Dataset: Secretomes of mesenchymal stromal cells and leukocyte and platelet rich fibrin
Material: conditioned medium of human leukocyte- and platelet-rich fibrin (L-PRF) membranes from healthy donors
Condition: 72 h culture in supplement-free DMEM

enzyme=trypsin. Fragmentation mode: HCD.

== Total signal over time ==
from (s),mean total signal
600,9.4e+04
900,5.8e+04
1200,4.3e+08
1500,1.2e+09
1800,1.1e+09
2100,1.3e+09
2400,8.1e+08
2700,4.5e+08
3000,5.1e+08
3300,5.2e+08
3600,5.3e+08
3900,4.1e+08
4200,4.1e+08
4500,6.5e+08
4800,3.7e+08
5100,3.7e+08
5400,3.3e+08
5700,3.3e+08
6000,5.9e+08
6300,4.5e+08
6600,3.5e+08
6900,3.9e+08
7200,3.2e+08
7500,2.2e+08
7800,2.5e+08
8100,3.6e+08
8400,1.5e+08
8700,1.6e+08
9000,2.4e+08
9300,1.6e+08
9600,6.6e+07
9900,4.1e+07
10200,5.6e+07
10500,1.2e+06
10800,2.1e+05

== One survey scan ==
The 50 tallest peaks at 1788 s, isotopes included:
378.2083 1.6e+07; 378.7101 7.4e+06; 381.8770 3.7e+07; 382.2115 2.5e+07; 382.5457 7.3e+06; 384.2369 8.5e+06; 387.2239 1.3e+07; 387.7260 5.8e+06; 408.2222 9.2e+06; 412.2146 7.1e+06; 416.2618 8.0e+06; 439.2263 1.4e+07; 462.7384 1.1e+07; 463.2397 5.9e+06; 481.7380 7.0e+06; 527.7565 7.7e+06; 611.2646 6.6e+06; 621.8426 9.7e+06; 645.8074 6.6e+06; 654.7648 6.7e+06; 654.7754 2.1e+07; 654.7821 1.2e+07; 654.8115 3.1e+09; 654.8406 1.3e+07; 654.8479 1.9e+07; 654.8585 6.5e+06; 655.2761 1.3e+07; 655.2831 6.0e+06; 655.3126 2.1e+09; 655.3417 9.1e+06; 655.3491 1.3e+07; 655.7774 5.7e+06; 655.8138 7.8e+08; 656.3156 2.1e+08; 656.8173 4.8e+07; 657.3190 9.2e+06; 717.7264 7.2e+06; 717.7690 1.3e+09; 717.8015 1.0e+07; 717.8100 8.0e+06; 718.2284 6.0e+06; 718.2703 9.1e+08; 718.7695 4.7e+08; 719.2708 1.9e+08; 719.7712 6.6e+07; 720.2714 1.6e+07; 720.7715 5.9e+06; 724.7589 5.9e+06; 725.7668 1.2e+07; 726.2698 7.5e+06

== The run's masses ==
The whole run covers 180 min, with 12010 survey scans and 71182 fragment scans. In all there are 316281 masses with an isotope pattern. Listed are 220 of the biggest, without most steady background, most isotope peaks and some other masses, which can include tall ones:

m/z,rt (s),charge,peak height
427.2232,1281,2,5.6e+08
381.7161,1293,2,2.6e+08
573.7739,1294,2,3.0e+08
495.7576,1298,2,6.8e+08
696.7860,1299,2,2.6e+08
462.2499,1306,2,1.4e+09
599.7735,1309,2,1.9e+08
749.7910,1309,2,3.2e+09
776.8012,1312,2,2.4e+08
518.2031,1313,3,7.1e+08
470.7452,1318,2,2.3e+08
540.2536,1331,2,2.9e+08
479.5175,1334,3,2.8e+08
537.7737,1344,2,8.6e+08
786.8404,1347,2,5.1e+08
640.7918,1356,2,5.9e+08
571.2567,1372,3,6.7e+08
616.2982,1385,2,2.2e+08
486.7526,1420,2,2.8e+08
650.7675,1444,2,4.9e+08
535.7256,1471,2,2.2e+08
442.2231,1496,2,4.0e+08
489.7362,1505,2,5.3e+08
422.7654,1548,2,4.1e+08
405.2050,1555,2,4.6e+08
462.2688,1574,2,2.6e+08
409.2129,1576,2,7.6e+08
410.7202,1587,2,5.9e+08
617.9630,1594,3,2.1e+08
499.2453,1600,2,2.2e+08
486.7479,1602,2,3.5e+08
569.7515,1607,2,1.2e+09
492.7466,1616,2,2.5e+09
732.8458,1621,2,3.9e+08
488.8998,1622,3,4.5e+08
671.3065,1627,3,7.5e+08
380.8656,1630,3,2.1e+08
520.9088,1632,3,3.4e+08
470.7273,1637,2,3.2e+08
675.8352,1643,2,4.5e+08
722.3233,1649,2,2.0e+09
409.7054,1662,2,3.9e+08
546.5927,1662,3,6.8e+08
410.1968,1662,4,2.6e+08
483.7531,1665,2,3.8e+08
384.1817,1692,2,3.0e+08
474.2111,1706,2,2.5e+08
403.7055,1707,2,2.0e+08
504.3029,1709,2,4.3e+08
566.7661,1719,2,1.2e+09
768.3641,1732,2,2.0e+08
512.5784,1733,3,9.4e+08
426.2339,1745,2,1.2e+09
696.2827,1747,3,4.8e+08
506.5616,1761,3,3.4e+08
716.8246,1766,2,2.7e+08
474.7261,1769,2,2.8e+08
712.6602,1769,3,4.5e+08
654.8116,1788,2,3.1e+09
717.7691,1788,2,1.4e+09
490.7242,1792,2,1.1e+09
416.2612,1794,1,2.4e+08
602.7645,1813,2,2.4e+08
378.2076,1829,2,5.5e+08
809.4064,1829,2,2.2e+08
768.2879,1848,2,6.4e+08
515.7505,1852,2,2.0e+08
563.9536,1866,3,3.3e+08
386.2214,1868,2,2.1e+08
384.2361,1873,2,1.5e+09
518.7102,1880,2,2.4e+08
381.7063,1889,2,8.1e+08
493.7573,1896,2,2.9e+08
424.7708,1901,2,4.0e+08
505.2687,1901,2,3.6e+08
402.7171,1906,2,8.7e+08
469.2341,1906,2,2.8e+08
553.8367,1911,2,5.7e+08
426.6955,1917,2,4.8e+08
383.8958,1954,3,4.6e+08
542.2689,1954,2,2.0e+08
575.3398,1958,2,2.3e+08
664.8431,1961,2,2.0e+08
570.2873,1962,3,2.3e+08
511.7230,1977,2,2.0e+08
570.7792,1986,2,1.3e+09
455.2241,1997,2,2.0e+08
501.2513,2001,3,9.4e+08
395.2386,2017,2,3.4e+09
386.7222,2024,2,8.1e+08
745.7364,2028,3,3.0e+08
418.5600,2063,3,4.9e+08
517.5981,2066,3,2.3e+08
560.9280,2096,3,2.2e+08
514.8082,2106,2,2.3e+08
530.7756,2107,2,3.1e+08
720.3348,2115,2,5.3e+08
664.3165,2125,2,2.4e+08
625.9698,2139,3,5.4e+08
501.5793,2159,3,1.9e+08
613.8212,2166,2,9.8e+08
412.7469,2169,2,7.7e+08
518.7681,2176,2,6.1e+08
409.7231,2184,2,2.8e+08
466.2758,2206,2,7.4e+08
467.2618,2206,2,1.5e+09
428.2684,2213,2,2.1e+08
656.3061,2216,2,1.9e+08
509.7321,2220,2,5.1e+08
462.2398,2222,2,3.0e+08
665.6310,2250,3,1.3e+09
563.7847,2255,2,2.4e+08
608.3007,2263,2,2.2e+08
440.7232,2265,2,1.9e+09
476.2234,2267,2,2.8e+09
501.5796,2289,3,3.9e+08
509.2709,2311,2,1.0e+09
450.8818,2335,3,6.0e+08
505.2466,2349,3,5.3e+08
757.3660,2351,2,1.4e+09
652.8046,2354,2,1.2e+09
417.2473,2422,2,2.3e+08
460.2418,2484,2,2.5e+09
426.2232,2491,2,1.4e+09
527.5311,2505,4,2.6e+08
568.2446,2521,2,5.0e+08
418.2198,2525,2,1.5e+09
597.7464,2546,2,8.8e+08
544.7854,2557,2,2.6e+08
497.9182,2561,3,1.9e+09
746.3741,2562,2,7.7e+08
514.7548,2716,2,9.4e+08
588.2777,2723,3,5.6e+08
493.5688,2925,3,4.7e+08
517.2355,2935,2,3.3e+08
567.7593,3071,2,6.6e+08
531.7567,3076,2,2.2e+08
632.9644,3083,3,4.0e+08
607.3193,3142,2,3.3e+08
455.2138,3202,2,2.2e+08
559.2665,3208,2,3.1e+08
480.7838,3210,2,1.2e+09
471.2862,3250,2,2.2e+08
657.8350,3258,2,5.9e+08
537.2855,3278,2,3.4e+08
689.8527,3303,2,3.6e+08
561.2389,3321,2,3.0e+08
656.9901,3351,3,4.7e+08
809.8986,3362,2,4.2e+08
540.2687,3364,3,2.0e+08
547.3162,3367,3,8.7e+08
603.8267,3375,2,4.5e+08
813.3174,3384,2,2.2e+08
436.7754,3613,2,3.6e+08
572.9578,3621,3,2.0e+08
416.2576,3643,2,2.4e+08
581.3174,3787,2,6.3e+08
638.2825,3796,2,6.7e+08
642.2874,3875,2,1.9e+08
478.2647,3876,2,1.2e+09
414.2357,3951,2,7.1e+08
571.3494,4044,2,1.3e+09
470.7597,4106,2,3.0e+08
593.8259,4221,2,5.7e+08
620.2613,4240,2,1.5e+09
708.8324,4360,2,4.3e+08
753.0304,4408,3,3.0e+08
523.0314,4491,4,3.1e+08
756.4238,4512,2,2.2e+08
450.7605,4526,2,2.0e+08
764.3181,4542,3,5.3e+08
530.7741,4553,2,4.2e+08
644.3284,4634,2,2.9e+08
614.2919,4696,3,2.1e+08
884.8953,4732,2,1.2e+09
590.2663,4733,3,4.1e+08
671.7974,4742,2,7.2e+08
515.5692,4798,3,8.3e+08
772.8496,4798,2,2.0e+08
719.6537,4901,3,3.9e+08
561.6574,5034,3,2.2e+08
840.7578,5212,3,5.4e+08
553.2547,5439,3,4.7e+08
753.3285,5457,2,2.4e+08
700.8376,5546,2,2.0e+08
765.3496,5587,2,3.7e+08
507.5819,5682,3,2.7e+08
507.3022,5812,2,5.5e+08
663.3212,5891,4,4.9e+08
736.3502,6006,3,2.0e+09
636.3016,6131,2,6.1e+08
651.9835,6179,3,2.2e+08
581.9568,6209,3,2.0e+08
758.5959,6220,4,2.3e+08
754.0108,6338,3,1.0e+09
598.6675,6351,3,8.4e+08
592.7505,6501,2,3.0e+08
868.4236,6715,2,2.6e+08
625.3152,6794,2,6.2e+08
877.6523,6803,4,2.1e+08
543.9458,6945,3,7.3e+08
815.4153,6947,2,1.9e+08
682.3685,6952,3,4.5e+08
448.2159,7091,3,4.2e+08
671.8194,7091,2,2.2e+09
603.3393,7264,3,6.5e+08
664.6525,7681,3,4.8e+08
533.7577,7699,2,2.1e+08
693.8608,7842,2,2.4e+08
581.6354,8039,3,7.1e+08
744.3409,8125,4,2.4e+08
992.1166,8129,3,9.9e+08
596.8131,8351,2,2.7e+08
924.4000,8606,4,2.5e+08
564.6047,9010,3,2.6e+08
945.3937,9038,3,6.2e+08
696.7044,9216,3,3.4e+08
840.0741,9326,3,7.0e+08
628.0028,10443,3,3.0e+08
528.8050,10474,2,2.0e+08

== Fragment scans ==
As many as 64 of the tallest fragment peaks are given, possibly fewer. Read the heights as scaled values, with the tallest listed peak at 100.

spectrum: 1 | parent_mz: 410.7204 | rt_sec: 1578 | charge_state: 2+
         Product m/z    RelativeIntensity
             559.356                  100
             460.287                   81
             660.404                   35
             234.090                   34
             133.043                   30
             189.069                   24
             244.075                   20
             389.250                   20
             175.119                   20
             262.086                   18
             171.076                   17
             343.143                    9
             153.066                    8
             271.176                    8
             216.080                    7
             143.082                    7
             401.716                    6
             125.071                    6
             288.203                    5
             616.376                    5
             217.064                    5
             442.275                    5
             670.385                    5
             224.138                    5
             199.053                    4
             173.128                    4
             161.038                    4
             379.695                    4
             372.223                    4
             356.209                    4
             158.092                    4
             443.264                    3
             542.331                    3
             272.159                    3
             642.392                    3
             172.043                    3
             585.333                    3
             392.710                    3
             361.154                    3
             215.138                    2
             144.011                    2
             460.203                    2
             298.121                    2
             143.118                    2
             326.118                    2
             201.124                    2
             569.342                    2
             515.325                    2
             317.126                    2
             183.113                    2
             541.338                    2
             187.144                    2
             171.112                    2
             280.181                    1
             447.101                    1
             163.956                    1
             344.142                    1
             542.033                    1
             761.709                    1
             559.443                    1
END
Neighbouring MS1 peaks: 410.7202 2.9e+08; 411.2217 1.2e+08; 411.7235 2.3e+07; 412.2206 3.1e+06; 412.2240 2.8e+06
Candidates, best first:
1) M[Oxidation]NVALTR [70%]
2) M[Oxidation]NVATLR [20%]
Two adjacent residues could be the other way round.
Explained peaks (first sequence): {"143.118": "VA-CO internal", "158.092": "y1-NH3", "171.112": "VA internal", "175.119": "y1", "187.144": "LT-CO internal", "215.138": "LT internal", "234.090": "a2", "244.075": "b2-H2O", "262.086": "b2", "271.176": "y5-H2O++", "280.181": "y5++", "343.143": "b3-H2O", "361.154": "b3", "372.223": "y3-NH3", "389.250": "y3", "401.716": "precursor-H2O++", "442.275": "y4-H2O", "443.264": "y4-NH3", "460.287": "y4", "542.331": "y5-NH3", "559.356": "y5"}

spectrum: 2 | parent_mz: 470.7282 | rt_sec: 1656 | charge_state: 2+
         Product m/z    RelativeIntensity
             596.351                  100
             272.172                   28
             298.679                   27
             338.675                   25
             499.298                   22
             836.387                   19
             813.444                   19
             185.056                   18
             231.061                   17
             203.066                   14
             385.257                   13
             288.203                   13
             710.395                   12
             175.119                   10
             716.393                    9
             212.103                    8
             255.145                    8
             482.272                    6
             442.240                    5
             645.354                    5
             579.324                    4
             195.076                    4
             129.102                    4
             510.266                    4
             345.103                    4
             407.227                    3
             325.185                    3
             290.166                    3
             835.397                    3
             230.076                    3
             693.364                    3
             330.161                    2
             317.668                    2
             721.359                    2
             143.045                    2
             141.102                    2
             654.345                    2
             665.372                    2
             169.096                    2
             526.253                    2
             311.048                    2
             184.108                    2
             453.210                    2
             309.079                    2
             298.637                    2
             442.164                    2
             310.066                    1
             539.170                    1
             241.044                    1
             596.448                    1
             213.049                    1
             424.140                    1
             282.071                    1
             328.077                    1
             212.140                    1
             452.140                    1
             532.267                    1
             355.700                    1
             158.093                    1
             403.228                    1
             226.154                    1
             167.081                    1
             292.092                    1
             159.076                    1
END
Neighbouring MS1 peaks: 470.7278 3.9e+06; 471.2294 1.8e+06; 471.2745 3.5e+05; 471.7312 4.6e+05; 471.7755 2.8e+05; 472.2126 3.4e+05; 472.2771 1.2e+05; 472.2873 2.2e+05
Candidates, best first:
1) DDNPNLPR [99%]
Explained peaks: {"158.093": "y1-NH3", "175.119": "y1", "184.108": "NP-CO internal", "203.066": "a2", "212.103": "NP internal", "213.049": "b2-H2O", "230.076": "DN internal", "231.061": "b2", "255.145": "y2-NH3", "272.172": "y2", "290.166": "y5-NH3++", "298.679": "y5++", "325.185": "PNL internal", "328.077": "b3-NH3", "345.103": "b3", "355.700": "y6++", "385.257": "y3", "482.272": "y4-NH3", "499.298": "y4", "539.170": "b5-NH3", "579.324": "y5-NH3", "596.351": "y5", "693.364": "y6-NH3", "710.395": "y6"}

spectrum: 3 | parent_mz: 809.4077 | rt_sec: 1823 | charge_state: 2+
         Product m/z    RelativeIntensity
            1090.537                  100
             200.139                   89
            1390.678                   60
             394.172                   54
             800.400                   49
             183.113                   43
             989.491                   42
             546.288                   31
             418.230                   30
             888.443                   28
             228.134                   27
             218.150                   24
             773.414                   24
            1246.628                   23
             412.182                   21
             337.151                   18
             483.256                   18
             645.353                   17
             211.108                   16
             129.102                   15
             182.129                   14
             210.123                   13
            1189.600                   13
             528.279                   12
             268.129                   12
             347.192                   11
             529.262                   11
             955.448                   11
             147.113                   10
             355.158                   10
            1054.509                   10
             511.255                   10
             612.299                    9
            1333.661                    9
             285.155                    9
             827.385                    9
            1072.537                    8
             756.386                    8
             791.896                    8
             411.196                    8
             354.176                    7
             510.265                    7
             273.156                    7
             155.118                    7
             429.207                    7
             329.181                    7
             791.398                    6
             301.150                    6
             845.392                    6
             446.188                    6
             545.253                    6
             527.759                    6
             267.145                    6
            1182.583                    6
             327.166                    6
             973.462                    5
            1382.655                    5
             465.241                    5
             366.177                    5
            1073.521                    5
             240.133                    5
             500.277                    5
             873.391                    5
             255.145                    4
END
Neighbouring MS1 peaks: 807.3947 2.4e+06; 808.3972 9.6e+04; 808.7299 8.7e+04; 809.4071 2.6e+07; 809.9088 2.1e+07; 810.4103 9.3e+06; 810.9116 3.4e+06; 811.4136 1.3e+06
Candidates, best first:
1) QVGSGVTTDQVQAEAK [99%]
Explained peaks: {"129.102": "y1-H2O", "147.113": "y1", "200.139": "a2", "210.123": "b2-H2O", "211.108": "b2-NH3", "218.150": "y2", "228.134": "b2", "267.145": "b3-H2O", "268.129": "b3-NH3", "285.155": "b3", "301.150": "VGSG internal", "329.181": "y3-H2O", "347.192": "y3", "354.176": "b4-H2O", "355.158": "b4-NH3", "411.196": "b5-H2O", "412.182": "b5-NH3", "418.230": "y4", "429.207": "b5", "446.188": "TTDQ internal", "510.265": "b6-H2O", "511.255": "b6-NH3", "528.279": "b6", "529.262": "y5-NH3", "546.288": "y5", "612.299": "b7-NH3", "645.353": "y6", "756.386": "y7-NH3", "773.414": "y7", "800.400": "precursor-H2O++", "827.385": "b9-H2O", "845.392": "b9", "888.443": "y8", "955.448": "b10-H2O", "973.462": "b10", "989.491": "y9", "1054.509": "b11-H2O", "1072.537": "b11", "1073.521": "y10-NH3", "1090.537": "y10", "1182.583": "b12-H2O", "1189.600": "y11", "1246.628": "y12", "1333.661": "y13", "1382.655": "b14-H2O", "1390.678": "y14"}

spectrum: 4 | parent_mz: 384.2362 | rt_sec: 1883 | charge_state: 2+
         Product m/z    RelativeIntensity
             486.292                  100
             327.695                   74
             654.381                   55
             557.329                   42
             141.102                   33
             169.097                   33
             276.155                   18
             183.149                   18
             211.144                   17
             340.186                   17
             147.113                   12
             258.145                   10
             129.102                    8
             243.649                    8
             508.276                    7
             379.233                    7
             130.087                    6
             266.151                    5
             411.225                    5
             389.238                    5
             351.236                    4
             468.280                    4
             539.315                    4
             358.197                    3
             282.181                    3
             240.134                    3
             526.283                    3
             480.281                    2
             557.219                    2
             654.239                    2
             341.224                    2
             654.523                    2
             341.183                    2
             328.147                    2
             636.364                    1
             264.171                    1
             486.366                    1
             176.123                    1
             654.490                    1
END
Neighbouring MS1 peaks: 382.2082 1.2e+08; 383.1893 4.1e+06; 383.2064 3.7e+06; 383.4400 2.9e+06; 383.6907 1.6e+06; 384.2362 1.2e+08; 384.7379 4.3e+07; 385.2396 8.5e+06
Candidates, best first:
1) LPAPELK [99%]
Explained peaks: {"129.102": "y1-H2O", "130.087": "y1-NH3", "141.102": "PA-CO internal", "147.113": "y1", "169.097": "PA internal", "183.149": "a2", "211.144": "b2", "243.649": "y4++", "264.171": "b3-H2O", "266.151": "PAP internal", "282.181": "b3", "327.695": "y6++", "340.186": "PEL internal", "351.236": "a4", "379.233": "b4", "389.238": "y3", "411.225": "APEL internal", "468.280": "y4-H2O", "480.281": "a5", "486.292": "y4", "508.276": "b5", "539.315": "y5-H2O", "557.329": "y5", "654.381": "y6"}

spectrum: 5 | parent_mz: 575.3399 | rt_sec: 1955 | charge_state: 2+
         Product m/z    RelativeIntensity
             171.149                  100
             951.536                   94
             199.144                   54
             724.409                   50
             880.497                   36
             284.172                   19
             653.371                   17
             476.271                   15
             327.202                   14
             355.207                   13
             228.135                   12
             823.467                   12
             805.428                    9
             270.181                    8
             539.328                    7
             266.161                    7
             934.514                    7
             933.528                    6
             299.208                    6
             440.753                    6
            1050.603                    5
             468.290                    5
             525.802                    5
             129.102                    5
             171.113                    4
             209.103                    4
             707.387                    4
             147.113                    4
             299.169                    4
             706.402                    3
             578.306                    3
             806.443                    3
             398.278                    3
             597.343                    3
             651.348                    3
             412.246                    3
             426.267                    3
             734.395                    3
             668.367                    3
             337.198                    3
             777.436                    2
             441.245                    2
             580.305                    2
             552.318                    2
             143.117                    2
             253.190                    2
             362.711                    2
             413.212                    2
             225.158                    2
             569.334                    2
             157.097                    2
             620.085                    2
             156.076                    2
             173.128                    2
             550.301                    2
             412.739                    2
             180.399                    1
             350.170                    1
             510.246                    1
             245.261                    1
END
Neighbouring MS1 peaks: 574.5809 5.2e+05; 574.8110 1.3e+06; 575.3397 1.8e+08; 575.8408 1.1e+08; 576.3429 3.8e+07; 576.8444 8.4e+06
Candidates, best first:
1) VVAGVANALAHK [99%]
Explained peaks: {"129.102": "y1-H2O", "143.117": "VA-CO internal", "147.113": "y1", "157.097": "GV internal", "171.113": "VA internal", "171.149": "a2", "199.144": "b2", "209.103": "AH internal", "228.135": "VAG internal", "266.161": "y2-H2O", "270.181": "b3", "284.172": "y2", "299.169": "NAL internal", "299.208": "a4", "327.202": "b4", "337.198": "y3-H2O", "355.207": "y3", "362.711": "y7++", "398.278": "a5", "412.246": "y8++", "426.267": "b5", "440.753": "y9++", "468.290": "y4", "476.271": "y10++", "525.802": "y11++", "539.328": "y5", "653.371": "y6", "707.387": "y7-NH3", "724.409": "y7", "806.443": "y8-NH3", "880.497": "y9", "934.514": "y10-NH3", "951.536": "y10", "1050.603": "y11"}

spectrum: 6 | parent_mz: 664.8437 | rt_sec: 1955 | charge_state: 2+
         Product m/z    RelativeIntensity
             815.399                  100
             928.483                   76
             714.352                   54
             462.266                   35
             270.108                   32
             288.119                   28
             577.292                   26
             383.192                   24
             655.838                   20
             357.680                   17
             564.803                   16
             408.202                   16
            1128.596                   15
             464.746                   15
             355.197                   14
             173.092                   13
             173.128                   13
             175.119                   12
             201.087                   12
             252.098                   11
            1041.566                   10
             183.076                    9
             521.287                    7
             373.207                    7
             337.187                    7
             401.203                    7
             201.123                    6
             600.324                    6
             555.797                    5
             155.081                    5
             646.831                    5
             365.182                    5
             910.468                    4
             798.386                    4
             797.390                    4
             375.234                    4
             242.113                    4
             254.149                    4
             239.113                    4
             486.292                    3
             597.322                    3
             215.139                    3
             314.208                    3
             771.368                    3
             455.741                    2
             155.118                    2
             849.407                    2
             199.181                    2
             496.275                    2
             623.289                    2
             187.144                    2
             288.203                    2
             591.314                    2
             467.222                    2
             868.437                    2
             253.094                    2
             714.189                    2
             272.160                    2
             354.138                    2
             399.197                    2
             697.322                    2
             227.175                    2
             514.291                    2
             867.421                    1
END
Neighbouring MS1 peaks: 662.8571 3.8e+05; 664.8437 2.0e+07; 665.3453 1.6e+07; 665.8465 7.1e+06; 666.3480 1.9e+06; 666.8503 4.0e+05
Candidates, best first:
1) EASILTHDSSIR [99%]
Explained peaks: {"173.092": "a2", "173.128": "SI-CO internal", "175.119": "y1", "183.076": "b2-H2O", "187.144": "LT-CO internal", "199.181": "IL-CO internal", "201.087": "b2", "201.123": "SI internal", "215.139": "LT internal", "227.175": "IL internal", "239.113": "TH internal", "253.094": "HD internal", "254.149": "ASI-H2O internal", "270.108": "b3-H2O", "272.160": "ASI internal", "288.119": "b3", "288.203": "y2", "314.208": "SIL internal", "354.138": "THD internal", "357.680": "y6++", "373.207": "a4", "375.234": "y3", "383.192": "b4-H2O", "399.197": "y7-H2O++", "401.203": "b4", "408.202": "y7++", "455.741": "y8-H2O++", "462.266": "y4", "464.746": "y8++", "467.222": "LTHD internal", "486.292": "a5", "496.275": "b5-H2O", "514.291": "b5", "521.287": "y9++", "555.797": "y10-H2O++", "564.803": "y10++", "577.292": "y5", "591.314": "y11-H2O++", "597.322": "b6-H2O", "600.324": "y11++", "655.838": "precursor-H2O++", "697.322": "y6-NH3", "714.352": "y6", "797.390": "y7-H2O", "815.399": "y7", "849.407": "b8-H2O", "867.421": "b8", "910.468": "y8-H2O", "928.483": "y8", "1041.566": "y9", "1128.596": "y10"}

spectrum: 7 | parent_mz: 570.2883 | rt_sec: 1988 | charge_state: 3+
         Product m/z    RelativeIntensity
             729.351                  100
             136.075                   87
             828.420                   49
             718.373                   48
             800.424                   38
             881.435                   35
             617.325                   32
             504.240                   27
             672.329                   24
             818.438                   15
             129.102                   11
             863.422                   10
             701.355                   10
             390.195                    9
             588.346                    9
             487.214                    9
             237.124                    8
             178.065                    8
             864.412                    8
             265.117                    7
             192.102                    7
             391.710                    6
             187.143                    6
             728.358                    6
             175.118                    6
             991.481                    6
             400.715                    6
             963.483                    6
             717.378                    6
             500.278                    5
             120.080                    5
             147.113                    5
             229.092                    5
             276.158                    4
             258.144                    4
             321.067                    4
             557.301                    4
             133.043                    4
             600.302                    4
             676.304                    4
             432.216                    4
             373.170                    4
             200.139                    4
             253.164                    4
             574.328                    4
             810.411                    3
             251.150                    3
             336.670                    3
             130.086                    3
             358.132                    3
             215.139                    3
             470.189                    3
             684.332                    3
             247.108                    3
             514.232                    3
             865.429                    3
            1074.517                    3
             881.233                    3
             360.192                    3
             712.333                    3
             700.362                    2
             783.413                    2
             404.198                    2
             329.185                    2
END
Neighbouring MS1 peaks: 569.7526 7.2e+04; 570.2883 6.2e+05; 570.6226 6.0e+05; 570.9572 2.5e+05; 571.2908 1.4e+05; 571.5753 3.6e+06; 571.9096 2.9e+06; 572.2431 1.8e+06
Candidates, best first:
1) LRTEGDGVYTLNNEK [99%]
Explained peaks: {"129.102": "y1-H2O", "130.086": "y1-NH3", "136.075": "imm(Y)", "147.113": "y1", "187.143": "TL-CO internal", "215.139": "TL internal", "229.092": "NN internal", "237.124": "YT-CO internal", "247.108": "YT-H2O internal", "253.164": "b2-NH3", "258.144": "y2-H2O", "265.117": "YT internal", "276.158": "y2", "336.670": "b6++", "358.132": "NNE internal", "373.170": "y3-NH3", "390.195": "y3", "432.216": "y7-H2O++", "487.214": "y4-NH3", "500.278": "b4", "504.240": "y4", "557.301": "b5", "600.302": "y5-NH3", "617.325": "y5", "672.329": "b6", "700.362": "y6-H2O", "701.355": "a7", "712.333": "b7-NH3", "718.373": "y6", "729.351": "b7", "800.424": "a8", "810.411": "b8-H2O", "828.420": "b8", "863.422": "y7-H2O", "864.412": "y7-NH3", "881.435": "y7", "963.483": "y8-NH3", "991.481": "b9", "1074.517": "b10-H2O"}

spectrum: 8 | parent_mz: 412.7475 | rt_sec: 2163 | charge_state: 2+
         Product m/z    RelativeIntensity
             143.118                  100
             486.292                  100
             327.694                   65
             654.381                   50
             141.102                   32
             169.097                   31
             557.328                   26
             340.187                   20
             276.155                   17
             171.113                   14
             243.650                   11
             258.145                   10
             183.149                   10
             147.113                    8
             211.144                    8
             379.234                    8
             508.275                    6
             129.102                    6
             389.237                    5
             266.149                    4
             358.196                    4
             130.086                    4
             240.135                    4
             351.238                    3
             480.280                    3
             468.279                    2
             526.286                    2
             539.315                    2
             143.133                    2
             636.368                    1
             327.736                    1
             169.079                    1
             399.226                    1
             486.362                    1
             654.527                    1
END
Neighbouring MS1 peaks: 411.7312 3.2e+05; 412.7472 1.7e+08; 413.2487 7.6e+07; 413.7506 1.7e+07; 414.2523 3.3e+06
Candidates, best first:
1) GLPAPIEK [99%]
Explained peaks: {"129.102": "y1-H2O", "130.086": "y1-NH3", "141.102": "PA-CO internal", "143.118": "a2", "147.113": "y1", "169.097": "PA internal", "171.113": "b2", "183.149": "LP-CO internal", "211.144": "LP internal", "243.650": "y4++", "258.145": "y2-H2O", "266.149": "PAP internal", "276.155": "y2", "327.694": "y6++", "340.187": "PIE internal", "379.234": "LPAP internal", "389.237": "y3", "468.279": "y4-H2O", "486.292": "y4", "508.275": "PAPIE internal", "539.315": "y5-H2O", "557.328": "y5", "636.368": "y6-H2O", "654.381": "y6"}

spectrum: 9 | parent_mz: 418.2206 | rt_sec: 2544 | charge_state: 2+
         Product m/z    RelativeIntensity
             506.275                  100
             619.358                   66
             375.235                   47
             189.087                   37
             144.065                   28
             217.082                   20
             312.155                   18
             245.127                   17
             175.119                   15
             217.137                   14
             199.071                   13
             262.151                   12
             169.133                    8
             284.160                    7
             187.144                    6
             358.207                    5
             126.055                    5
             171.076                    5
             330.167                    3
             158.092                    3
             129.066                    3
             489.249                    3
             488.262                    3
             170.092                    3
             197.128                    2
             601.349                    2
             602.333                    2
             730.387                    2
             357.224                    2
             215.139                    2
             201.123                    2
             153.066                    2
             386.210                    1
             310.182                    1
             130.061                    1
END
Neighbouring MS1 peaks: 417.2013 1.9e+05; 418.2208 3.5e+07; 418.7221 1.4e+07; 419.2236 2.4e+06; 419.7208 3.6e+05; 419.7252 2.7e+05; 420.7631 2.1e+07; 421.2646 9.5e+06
Candidates, best first:
1) DTLMISR [99%]
Explained peaks: {"158.092": "y1-NH3", "175.119": "y1", "187.144": "TL-CO internal", "189.087": "a2", "197.128": "TL-H2O internal", "199.071": "b2-H2O", "201.123": "IS internal", "215.139": "TL internal", "217.082": "b2", "245.127": "y2-NH3", "262.151": "y2", "310.182": "y5++", "312.155": "b3-H2O", "330.167": "b3", "357.224": "y3-H2O", "358.207": "y3-NH3", "375.235": "y3", "488.262": "y4-H2O", "489.249": "y4-NH3", "506.275": "y4", "601.349": "y5-H2O", "602.333": "y5-NH3", "619.358": "y5"}

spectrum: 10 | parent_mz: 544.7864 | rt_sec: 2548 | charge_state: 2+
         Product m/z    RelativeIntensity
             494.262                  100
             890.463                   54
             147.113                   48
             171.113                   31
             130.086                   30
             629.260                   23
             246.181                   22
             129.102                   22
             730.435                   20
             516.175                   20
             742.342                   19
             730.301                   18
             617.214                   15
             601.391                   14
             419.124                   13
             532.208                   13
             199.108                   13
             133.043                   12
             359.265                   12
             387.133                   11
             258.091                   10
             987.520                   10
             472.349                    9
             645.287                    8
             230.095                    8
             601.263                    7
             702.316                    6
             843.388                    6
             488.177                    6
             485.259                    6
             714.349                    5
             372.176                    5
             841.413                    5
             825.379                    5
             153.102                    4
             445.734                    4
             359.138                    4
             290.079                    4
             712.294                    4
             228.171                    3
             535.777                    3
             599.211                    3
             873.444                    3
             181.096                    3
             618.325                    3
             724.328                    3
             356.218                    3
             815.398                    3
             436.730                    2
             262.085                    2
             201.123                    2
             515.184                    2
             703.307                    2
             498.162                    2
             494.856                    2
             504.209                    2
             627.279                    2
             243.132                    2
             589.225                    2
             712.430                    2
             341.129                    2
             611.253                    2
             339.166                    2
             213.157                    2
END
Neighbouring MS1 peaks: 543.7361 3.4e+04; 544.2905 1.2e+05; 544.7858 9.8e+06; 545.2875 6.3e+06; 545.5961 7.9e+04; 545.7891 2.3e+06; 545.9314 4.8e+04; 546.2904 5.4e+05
Candidates, best first:
1) TPC[Carbamidomethyl]EEILVK [99%]
Explained peaks: {"129.102": "y1-H2O", "130.086": "y1-NH3", "133.043": "imm(C(cam))", "147.113": "y1", "171.113": "a2", "181.096": "b2-H2O", "199.108": "b2", "228.171": "y2-H2O", "230.095": "PC[Carbamidomethyl]-CO internal", "243.132": "EI internal", "246.181": "y2", "258.091": "PC[Carbamidomethyl] internal", "262.085": "C[Carbamidomethyl]E-CO internal", "290.079": "C[Carbamidomethyl]E internal", "341.129": "b3-H2O", "356.218": "EIL internal", "359.138": "b3", "359.265": "y3", "372.176": "EEI internal", "387.133": "PC[Carbamidomethyl]E internal", "419.124": "C[Carbamidomethyl]EE internal", "436.730": "y7-H2O++", "445.734": "y7++", "472.349": "y4", "485.259": "y8-H2O++", "488.177": "b4", "494.262": "y8++", "516.175": "PC[Carbamidomethyl]EE internal", "532.208": "C[Carbamidomethyl]EEI internal", "535.777": "precursor-H2O++", "599.211": "b5-H2O", "601.391": "y5", "629.260": "PC[Carbamidomethyl]EEI internal", "702.316": "a6", "712.294": "b6-H2O", "712.430": "y6-H2O", "730.301": "b6", "730.435": "y6", "742.342": "PC[Carbamidomethyl]EEIL internal", "815.398": "a7", "825.379": "b7-H2O", "843.388": "b7", "873.444": "y7-NH3", "890.463": "y7", "987.520": "y8"}

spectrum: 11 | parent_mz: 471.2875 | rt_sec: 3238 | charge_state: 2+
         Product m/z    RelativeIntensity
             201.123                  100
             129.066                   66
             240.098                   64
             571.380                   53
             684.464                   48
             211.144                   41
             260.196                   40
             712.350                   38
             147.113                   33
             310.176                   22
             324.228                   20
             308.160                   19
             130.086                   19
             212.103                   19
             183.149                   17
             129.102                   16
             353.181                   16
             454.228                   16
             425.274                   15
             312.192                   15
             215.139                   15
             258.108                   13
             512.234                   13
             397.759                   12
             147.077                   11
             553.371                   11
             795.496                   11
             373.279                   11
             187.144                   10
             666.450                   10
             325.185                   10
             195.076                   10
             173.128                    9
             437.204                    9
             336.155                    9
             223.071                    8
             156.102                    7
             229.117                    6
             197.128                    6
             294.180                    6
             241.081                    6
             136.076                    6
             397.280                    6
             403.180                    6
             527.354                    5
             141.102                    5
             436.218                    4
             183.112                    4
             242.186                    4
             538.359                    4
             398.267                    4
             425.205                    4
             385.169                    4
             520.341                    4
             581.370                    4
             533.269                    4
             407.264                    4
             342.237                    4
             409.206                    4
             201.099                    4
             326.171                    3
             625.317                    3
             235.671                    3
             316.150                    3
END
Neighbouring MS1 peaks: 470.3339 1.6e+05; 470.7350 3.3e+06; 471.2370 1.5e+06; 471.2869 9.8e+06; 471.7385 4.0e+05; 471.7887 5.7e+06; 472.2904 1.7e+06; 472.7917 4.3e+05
Candidates, best first:
1) EQLTPLIK [99%]
Explained peaks: {"129.102": "y1-H2O", "130.086": "y1-NH3", "147.113": "y1", "235.671": "y4++", "240.098": "b2-H2O", "241.081": "b2-NH3", "242.186": "y2-H2O", "258.108": "b2", "260.196": "y2", "294.180": "LTP-H2O internal", "312.192": "LTP internal", "324.228": "PLI internal", "353.181": "b3-H2O", "373.279": "y3", "397.759": "y7-H2O++", "425.274": "LTPL internal", "454.228": "b4-H2O", "553.371": "y5-H2O", "571.380": "y5", "666.450": "y6-H2O", "684.464": "y6", "795.496": "y7-NH3"}

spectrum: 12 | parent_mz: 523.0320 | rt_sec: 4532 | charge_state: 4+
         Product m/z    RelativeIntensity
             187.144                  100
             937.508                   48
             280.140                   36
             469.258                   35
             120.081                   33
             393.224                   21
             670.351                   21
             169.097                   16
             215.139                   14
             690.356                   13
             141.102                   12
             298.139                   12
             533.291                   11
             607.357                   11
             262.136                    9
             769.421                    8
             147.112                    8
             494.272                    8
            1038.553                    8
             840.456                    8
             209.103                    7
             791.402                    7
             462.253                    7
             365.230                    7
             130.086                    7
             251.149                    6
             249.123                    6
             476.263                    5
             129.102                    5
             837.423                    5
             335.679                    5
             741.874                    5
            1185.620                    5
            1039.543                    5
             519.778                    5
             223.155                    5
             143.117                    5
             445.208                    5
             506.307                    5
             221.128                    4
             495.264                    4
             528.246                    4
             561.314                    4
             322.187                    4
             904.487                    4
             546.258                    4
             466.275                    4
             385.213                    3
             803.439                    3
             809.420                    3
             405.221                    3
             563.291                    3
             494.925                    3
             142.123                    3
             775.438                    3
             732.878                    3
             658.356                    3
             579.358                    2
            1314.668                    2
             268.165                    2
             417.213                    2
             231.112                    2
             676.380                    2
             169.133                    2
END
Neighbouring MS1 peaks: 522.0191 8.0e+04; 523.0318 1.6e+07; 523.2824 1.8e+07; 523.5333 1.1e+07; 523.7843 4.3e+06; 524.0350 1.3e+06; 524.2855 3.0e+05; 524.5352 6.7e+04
Candidates, best first:
1) TLAAHLPAEFTPAVHASLDK [99%]
Explained peaks: {"120.081": "imm(F)", "129.102": "y1-H2O", "130.086": "y1-NH3", "141.102": "PA-CO internal", "147.112": "y1", "169.097": "PA internal", "187.144": "a2", "209.103": "AH internal", "215.139": "b2", "221.128": "FT-CO internal", "223.155": "HL-CO internal", "231.112": "FT-H2O internal", "249.123": "FT internal", "251.149": "HL internal", "262.136": "y2", "268.165": "b3-H2O", "280.140": "AAH internal", "298.139": "PAE internal", "322.187": "AHL internal", "335.679": "y6++", "385.213": "y7++", "393.224": "LAAH internal", "405.221": "PAVH internal", "417.213": "FTPA internal", "445.208": "PAEF internal", "462.253": "y4", "466.275": "a5", "469.258": "y9++", "476.263": "b5-H2O", "494.272": "b5", "494.925": "y14+++", "495.264": "y14+++ isotope", "519.778": "y10++", "533.291": "y5", "546.258": "PAEFT internal", "563.291": "PAVHAS internal", "579.358": "a6", "607.357": "b6", "670.351": "y6", "732.878": "y14-H2O++", "741.874": "y14++", "769.421": "y7", "775.438": "b8", "840.456": "y8", "904.487": "b9", "937.508": "y9", "1038.553": "y10", "1185.620": "y11", "1314.668": "y12"}

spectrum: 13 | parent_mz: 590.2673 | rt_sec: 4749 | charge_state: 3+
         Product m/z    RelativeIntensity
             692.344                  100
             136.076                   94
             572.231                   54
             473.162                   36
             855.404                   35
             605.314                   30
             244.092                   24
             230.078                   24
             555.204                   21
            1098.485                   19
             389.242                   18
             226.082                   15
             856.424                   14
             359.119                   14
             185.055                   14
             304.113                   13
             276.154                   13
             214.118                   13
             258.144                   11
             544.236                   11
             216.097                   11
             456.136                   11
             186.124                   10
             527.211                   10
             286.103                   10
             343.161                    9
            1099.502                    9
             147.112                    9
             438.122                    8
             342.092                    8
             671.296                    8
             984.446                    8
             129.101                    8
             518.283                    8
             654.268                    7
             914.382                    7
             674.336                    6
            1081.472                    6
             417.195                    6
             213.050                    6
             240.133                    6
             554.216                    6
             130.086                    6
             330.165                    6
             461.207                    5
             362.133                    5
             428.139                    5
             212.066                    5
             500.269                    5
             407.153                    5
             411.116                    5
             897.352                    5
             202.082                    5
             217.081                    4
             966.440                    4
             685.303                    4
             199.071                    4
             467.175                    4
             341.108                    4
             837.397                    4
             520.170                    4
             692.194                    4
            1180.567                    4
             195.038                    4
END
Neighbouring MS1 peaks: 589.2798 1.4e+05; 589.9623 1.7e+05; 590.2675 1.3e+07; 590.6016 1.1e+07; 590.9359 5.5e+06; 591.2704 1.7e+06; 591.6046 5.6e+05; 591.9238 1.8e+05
Candidates, best first:
1) DNENVVNEYSSELEK [99%]
Explained peaks: {"129.101": "y1-H2O", "130.086": "y1-NH3", "136.076": "imm(Y)", "147.112": "y1", "186.124": "NV-CO internal", "199.071": "SE-H2O internal", "202.082": "a2", "212.066": "b2-H2O", "213.050": "b2-NH3", "214.118": "NV internal", "216.097": "NE-CO internal", "217.081": "SE internal", "226.082": "NE-H2O internal", "230.078": "b2", "244.092": "NE internal", "258.144": "y2-H2O", "276.154": "y2", "286.103": "SSE-H2O internal", "304.113": "SSE internal", "330.165": "SEL internal", "341.108": "b3-H2O", "342.092": "b3-NH3", "343.161": "ENV internal", "359.119": "b3", "389.242": "y3", "407.153": "NEY internal", "417.195": "SSEL internal", "456.136": "b4-NH3", "467.175": "EYSS internal", "473.162": "b4", "500.269": "y4-H2O", "518.283": "y4", "544.236": "a5", "554.216": "b5-H2O", "555.204": "b5-NH3", "572.231": "b5", "605.314": "y5", "654.268": "b6-NH3", "671.296": "b6", "674.336": "y6-H2O", "692.344": "y6", "837.397": "y7-H2O", "855.404": "y7", "897.352": "b8-NH3", "914.382": "b8", "966.440": "y8-H2O", "984.446": "y8", "1081.472": "y9-NH3", "1098.485": "y9"}

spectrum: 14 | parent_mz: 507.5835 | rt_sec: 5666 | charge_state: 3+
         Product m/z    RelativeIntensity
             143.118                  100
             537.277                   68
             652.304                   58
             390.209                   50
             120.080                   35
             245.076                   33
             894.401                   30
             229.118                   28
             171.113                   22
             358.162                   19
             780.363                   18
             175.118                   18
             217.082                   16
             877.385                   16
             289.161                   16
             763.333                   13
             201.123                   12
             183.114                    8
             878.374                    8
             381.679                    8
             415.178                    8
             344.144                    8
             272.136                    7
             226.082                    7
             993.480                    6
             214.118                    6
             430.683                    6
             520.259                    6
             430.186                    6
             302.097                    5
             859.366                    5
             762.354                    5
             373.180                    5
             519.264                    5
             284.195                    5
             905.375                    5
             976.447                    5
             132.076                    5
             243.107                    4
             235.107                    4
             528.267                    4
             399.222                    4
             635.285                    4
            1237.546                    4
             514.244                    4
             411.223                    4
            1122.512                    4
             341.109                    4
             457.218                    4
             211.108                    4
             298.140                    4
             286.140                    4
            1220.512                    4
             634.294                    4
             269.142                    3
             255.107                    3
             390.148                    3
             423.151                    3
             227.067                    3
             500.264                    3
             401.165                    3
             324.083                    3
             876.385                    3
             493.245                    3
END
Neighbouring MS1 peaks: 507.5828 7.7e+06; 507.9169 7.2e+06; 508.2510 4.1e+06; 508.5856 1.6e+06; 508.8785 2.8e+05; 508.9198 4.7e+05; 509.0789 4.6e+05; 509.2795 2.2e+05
Candidates, best first:
1) GLIDEVNQDFTNR [99%]
Explained peaks: {"120.080": "imm(F)", "143.118": "a2", "171.113": "b2", "175.118": "y1", "201.123": "ID-CO internal", "214.118": "VN internal", "217.082": "DE-CO internal", "227.067": "DE-H2O internal", "229.118": "ID internal", "243.107": "NQ internal", "245.076": "DE internal", "269.142": "y4++", "272.136": "y2-NH3", "284.195": "b3", "289.161": "y2", "344.144": "DEV internal", "358.162": "IDE internal", "373.180": "y3-NH3", "381.679": "y6-H2O++", "390.209": "y3", "399.222": "b4", "519.264": "y4-H2O", "528.267": "b5", "537.277": "y4", "634.294": "y5-H2O", "652.304": "y5", "762.354": "y6-H2O", "763.333": "y6-NH3", "780.363": "y6", "876.385": "y7-H2O", "877.385": "y7-NH3", "894.401": "y7", "976.447": "y8-NH3", "993.480": "y8", "1122.512": "y9", "1220.512": "y10-NH3", "1237.546": "y10"}

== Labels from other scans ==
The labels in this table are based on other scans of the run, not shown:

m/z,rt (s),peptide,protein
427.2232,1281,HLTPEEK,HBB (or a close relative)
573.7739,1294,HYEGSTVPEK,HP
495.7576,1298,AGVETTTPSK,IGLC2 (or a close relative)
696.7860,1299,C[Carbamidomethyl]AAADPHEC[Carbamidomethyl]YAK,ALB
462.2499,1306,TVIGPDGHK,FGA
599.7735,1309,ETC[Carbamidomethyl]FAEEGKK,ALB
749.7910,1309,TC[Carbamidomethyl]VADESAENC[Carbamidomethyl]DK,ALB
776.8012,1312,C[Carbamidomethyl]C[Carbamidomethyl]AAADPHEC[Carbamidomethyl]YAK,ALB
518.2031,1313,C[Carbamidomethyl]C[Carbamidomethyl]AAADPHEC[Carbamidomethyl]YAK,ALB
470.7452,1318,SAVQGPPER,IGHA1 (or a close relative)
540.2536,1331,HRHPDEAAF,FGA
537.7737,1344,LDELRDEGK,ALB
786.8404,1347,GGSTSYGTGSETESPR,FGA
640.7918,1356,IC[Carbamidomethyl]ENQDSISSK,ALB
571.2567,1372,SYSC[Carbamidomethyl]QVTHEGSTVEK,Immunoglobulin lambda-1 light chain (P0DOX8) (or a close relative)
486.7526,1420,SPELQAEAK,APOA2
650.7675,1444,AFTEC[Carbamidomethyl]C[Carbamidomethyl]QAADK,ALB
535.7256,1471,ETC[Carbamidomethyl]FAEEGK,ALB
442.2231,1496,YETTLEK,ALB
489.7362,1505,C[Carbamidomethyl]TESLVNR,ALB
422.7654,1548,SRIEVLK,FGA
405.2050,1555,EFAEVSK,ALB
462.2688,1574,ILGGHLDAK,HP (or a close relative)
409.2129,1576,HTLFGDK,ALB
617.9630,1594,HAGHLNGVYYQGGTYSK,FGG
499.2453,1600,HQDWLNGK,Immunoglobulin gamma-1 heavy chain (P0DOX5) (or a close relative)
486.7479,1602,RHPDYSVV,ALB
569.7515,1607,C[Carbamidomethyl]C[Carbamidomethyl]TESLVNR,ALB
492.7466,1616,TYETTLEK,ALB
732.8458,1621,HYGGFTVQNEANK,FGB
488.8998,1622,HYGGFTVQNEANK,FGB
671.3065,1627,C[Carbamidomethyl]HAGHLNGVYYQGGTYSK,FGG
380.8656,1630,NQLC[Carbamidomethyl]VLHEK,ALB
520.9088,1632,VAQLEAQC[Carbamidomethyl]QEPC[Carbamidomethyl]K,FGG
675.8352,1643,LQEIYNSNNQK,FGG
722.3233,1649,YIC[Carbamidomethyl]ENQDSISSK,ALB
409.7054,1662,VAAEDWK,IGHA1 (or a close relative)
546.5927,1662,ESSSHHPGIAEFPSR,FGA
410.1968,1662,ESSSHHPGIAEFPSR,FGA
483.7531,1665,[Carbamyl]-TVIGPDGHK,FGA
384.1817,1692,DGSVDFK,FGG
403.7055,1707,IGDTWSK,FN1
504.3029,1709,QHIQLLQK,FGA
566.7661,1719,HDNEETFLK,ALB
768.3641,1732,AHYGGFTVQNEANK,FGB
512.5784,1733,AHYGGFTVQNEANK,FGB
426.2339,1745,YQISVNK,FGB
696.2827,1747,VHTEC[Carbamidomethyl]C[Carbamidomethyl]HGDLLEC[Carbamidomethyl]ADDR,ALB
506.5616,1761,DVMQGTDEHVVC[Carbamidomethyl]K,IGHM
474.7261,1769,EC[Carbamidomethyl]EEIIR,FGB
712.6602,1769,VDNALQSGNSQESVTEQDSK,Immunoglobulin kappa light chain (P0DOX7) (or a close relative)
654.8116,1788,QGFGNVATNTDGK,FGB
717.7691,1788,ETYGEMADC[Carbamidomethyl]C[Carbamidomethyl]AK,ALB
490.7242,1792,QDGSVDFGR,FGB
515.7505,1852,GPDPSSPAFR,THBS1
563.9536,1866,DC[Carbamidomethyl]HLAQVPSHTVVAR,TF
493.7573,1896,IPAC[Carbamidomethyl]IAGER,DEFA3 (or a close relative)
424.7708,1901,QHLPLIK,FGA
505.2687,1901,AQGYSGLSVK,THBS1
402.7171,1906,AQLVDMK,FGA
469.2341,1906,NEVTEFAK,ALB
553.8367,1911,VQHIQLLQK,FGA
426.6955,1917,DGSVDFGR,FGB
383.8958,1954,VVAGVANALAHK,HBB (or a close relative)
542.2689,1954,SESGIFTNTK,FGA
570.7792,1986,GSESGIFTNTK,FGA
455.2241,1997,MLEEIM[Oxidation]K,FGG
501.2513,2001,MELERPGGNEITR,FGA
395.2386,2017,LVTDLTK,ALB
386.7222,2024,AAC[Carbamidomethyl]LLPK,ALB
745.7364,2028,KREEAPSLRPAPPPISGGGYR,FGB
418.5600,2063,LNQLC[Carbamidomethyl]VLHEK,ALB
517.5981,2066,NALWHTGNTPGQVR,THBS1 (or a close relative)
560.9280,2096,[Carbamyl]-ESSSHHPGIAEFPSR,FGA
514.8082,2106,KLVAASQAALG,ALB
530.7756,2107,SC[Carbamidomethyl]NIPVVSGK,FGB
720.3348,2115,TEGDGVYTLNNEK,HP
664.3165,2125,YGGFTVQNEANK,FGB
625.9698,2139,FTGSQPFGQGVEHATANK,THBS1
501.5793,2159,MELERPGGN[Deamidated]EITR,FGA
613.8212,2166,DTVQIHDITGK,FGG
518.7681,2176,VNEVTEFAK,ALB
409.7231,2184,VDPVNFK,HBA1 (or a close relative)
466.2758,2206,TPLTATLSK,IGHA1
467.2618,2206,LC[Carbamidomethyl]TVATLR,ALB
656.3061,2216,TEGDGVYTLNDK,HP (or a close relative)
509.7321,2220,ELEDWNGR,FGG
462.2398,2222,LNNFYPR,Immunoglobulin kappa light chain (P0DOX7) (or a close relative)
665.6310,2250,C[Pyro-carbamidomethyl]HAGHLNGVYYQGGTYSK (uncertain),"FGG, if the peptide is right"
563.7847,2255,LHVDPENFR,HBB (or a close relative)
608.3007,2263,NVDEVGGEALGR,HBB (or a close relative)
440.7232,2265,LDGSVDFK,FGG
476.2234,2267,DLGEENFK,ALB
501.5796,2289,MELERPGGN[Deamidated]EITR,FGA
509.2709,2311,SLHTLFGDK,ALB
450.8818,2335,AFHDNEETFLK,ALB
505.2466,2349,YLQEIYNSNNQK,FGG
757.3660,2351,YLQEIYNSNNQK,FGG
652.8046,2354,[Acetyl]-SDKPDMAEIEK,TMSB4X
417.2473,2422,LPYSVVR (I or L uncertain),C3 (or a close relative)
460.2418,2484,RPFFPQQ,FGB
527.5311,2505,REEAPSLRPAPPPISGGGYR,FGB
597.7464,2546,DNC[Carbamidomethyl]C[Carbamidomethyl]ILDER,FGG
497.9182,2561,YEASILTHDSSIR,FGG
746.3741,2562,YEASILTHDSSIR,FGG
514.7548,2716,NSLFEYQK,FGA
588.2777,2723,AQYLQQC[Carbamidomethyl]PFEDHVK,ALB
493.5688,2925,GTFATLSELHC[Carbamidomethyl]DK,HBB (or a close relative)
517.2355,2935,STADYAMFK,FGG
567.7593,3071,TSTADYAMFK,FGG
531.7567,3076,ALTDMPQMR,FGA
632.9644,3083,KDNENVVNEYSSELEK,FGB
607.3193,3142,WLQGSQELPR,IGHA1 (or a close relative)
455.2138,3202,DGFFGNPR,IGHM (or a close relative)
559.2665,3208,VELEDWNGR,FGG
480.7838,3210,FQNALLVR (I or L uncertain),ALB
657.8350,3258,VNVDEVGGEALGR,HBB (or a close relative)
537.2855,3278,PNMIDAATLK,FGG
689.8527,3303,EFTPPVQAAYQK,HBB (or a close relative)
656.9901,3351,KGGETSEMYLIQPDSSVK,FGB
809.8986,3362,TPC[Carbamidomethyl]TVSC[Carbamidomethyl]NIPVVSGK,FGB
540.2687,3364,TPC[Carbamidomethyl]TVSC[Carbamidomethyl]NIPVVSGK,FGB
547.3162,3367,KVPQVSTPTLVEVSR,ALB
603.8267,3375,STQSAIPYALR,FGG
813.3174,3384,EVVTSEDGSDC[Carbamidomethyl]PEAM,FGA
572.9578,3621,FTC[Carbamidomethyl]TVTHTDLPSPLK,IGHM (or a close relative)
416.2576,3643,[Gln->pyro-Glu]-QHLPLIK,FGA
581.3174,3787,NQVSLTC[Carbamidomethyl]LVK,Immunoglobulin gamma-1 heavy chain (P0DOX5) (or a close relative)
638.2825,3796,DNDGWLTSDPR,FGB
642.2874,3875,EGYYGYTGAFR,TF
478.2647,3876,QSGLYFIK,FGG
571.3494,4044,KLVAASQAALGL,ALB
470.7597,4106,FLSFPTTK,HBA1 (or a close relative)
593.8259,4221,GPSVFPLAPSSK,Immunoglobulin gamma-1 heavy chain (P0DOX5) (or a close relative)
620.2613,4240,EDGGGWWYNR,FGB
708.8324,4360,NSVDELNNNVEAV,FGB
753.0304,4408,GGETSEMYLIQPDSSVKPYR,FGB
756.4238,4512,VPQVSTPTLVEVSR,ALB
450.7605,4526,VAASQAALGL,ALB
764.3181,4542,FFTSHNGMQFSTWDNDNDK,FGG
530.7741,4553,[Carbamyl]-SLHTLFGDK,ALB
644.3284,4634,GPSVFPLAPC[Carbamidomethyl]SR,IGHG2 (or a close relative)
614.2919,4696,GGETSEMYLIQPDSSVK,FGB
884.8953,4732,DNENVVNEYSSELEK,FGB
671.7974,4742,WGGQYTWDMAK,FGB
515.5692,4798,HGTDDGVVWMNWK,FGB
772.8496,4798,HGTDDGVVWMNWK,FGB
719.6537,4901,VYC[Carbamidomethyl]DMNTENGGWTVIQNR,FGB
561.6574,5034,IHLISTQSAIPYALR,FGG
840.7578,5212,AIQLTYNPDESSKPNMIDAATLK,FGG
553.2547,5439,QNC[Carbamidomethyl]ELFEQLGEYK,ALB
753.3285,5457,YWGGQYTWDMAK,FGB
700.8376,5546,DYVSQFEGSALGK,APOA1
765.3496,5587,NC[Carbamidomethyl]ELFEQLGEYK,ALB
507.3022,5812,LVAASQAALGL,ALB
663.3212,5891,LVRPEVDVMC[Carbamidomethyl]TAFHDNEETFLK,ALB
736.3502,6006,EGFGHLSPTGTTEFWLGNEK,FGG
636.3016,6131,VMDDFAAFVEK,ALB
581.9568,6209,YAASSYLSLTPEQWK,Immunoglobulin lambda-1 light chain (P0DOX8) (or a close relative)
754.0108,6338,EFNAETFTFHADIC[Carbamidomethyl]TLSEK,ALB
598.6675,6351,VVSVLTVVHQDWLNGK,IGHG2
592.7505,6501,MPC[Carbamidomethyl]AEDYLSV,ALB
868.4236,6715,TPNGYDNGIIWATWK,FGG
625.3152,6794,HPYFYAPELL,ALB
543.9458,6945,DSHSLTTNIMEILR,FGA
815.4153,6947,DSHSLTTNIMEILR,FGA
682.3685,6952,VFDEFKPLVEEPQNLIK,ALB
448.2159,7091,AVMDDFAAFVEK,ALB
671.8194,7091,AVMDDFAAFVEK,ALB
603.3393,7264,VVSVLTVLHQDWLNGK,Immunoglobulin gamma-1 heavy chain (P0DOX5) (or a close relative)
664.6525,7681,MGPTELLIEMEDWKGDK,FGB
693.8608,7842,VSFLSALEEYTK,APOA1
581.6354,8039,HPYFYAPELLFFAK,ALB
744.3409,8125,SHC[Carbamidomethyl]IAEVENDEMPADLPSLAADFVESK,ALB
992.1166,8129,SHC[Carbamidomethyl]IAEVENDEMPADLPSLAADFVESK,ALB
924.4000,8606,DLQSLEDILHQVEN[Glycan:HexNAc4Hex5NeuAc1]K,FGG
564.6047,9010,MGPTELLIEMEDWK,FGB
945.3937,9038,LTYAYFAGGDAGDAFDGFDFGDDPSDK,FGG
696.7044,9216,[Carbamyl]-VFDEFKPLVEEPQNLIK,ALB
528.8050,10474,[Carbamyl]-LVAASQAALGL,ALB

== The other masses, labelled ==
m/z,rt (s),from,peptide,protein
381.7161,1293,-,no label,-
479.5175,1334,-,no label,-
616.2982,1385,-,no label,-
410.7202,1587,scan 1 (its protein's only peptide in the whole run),M[Oxidation]NVALTR (uncertain),"ZGRF1, if the peptide is right (rests on one peptide)"
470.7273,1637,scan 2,DDNPNLPR,ALB
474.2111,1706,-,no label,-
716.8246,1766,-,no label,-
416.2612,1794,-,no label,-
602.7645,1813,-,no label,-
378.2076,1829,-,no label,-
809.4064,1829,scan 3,QVGSGVTTDQVQAEAK,IGHM (or a close relative)
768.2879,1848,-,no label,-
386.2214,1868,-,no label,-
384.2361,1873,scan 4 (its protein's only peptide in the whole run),LPAPELK,C18orf63 (rests on one peptide)
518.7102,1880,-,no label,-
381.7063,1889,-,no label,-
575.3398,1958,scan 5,VVAGVANALAHK,HBB (or a close relative)
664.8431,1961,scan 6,EASILTHDSSIR,FGG
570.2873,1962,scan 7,LRTEGDGVYTLNNEK,HP
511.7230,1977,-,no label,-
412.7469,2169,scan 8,GLPAPIEK,IGHG2 (or a close relative)
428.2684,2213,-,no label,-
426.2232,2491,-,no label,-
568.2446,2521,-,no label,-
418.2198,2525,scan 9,DTLMISR,Immunoglobulin gamma-1 heavy chain (P0DOX5) (or a close relative)
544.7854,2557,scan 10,TPC[Carbamidomethyl]EEILVK,FLNA
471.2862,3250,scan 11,EQLTPLIK,APOA2
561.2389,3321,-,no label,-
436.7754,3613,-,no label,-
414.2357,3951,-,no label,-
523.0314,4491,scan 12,TLAAHLPAEFTPAVHASLDK,HBA1 (or a close relative)
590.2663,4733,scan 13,DNENVVNEYSSELEK,FGB
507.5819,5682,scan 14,GLIDEVNQDFTNR,FGA
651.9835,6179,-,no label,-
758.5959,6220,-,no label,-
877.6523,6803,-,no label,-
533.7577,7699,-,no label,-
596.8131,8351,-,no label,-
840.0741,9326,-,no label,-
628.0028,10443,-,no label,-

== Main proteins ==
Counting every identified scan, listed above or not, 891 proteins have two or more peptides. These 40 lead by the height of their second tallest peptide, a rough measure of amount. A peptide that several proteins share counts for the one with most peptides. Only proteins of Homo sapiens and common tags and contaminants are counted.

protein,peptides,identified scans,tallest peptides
"Albumin (ALB, P02768)",362,2681,3.4e+09 3.2e+09 2.8e+09
"Fibrinogen beta chain (FGB, P02675)",236,1867,3.1e+09 2.5e+09 1.5e+09
"Fibrinogen gamma chain (FGG, P02679)",227,1763,2.0e+09 1.9e+09 1.9e+09
"Fibrinogen alpha chain (FGA, P02671)",215,932,1.4e+09 1.4e+09 1.3e+09
"Immunoglobulin heavy constant gamma 2 (IGHG2, P01859)",40,318,8.4e+08 7.7e+08 2.9e+08
Immunoglobulin gamma-1 heavy chain (P0DOX5),105,496,1.5e+09 6.5e+08 6.3e+08
"Hemoglobin subunit alpha (HBA1, P69905)",86,330,1.3e+09 6.5e+08 3.1e+08
"Hemoglobin subunit beta (HBB, P68871)",68,346,7.5e+08 5.9e+08 5.6e+08
"Immunoglobulin heavy constant alpha 1 (IGHA1, P01876)",64,257,7.4e+08 3.9e+08 3.3e+08
"Thrombospondin-1 (THBS1, P07996)",207,633,5.4e+08 3.6e+08 2.3e+08
"Haptoglobin (HP, P00738)",87,310,5.3e+08 3.0e+08 2.6e+08
Immunoglobulin kappa light chain (P0DOX7),51,152,4.5e+08 3.0e+08 1.4e+08
"Immunoglobulin heavy constant mu (IGHM, P01871)",93,330,3.4e+08 2.2e+08 2.2e+08
"Apolipoprotein A-II (APOA2, P02652)",33,50,2.8e+08 2.2e+08 9.2e+07
"Apolipoprotein A-I (APOA1, P02647)",79,209,2.4e+08 2.0e+08 1.8e+08
Immunoglobulin lambda-1 light chain (P0DOX8) (or a close relative),32,98,6.7e+08 2.0e+08 1.7e+08
"Serotransferrin (TF, P02787)",164,517,3.3e+08 1.9e+08 1.9e+08
"Tropomyosin alpha-4 chain (TPM4, P67936)",58,112,1.9e+08 1.9e+08 1.6e+08
"Alpha-2-macroglobulin (A2M, P01023)",327,745,1.7e+08 1.7e+08 1.5e+08
"Complement C3 (C3, P01024)",388,833,2.3e+08 1.6e+08 1.3e+08
"Filamin-A (FLNA, P21333)",322,641,2.6e+08 1.6e+08 1.5e+08
"Fibronectin (FN1, P02751)",348,796,2.0e+08 1.4e+08 1.3e+08
"Platelet basic protein (PPBP, P02775)",15,47,1.9e+08 1.4e+08 8.3e+07
"Profilin-1 (PFN1, P07737)",37,127,1.2e+08 1.2e+08 9.1e+07
"Actin, cytoplasmic 2 (ACTG1, P63261)",97,205,1.4e+08 1.1e+08 6.4e+07
"Alpha-1-acid glycoprotein 1 (ORM1, P02763)",30,60,1.3e+08 1.1e+08 5.9e+07
"Talin-1 (TLN1, Q9Y490)",238,379,1.2e+08 9.8e+07 7.2e+07
"Gelsolin (GSN, P06396)",110,164,9.6e+07 9.4e+07 6.9e+07
"Adenylyl cyclase-associated protein 1 (CAP1, Q01518)",52,90,8.1e+07 8.0e+07 3.3e+07
"Calmodulin-1 (CALM1, P0DP23)",14,30,8.2e+07 7.8e+07 2.0e+07
"Trypsin (P00761, Sus scrofa), a common contaminant",23,46,1.2e+08 7.6e+07 3.0e+07
"Triosephosphate isomerase (TPI1, P60174)",39,67,9.8e+07 7.1e+07 5.1e+07
"Alpha-actinin-1 (ACTN1, P12814)",166,319,7.7e+07 6.9e+07 5.5e+07
"Plasminogen (PLG, P00747)",104,182,8.3e+07 6.9e+07 4.1e+07
"Hemopexin (HPX, P02790)",79,180,1.5e+08 6.5e+07 3.7e+07
"Histidine-rich glycoprotein (HRG, P04196)",55,106,6.8e+07 6.3e+07 4.5e+07
"Plastin-2 (LCP1, P13796)",123,200,6.1e+07 5.9e+07 4.8e+07
"Histone H4 (H4C1, P62805)",19,40,8.3e+07 5.9e+07 2.4e+07
"Myosin-9 (MYH9, P35579)",162,318,9.7e+07 5.8e+07 4.3e+07
"Apolipoprotein B-100 (APOB, P04114)",431,686,5.7e+07 5.7e+07 5.2e+07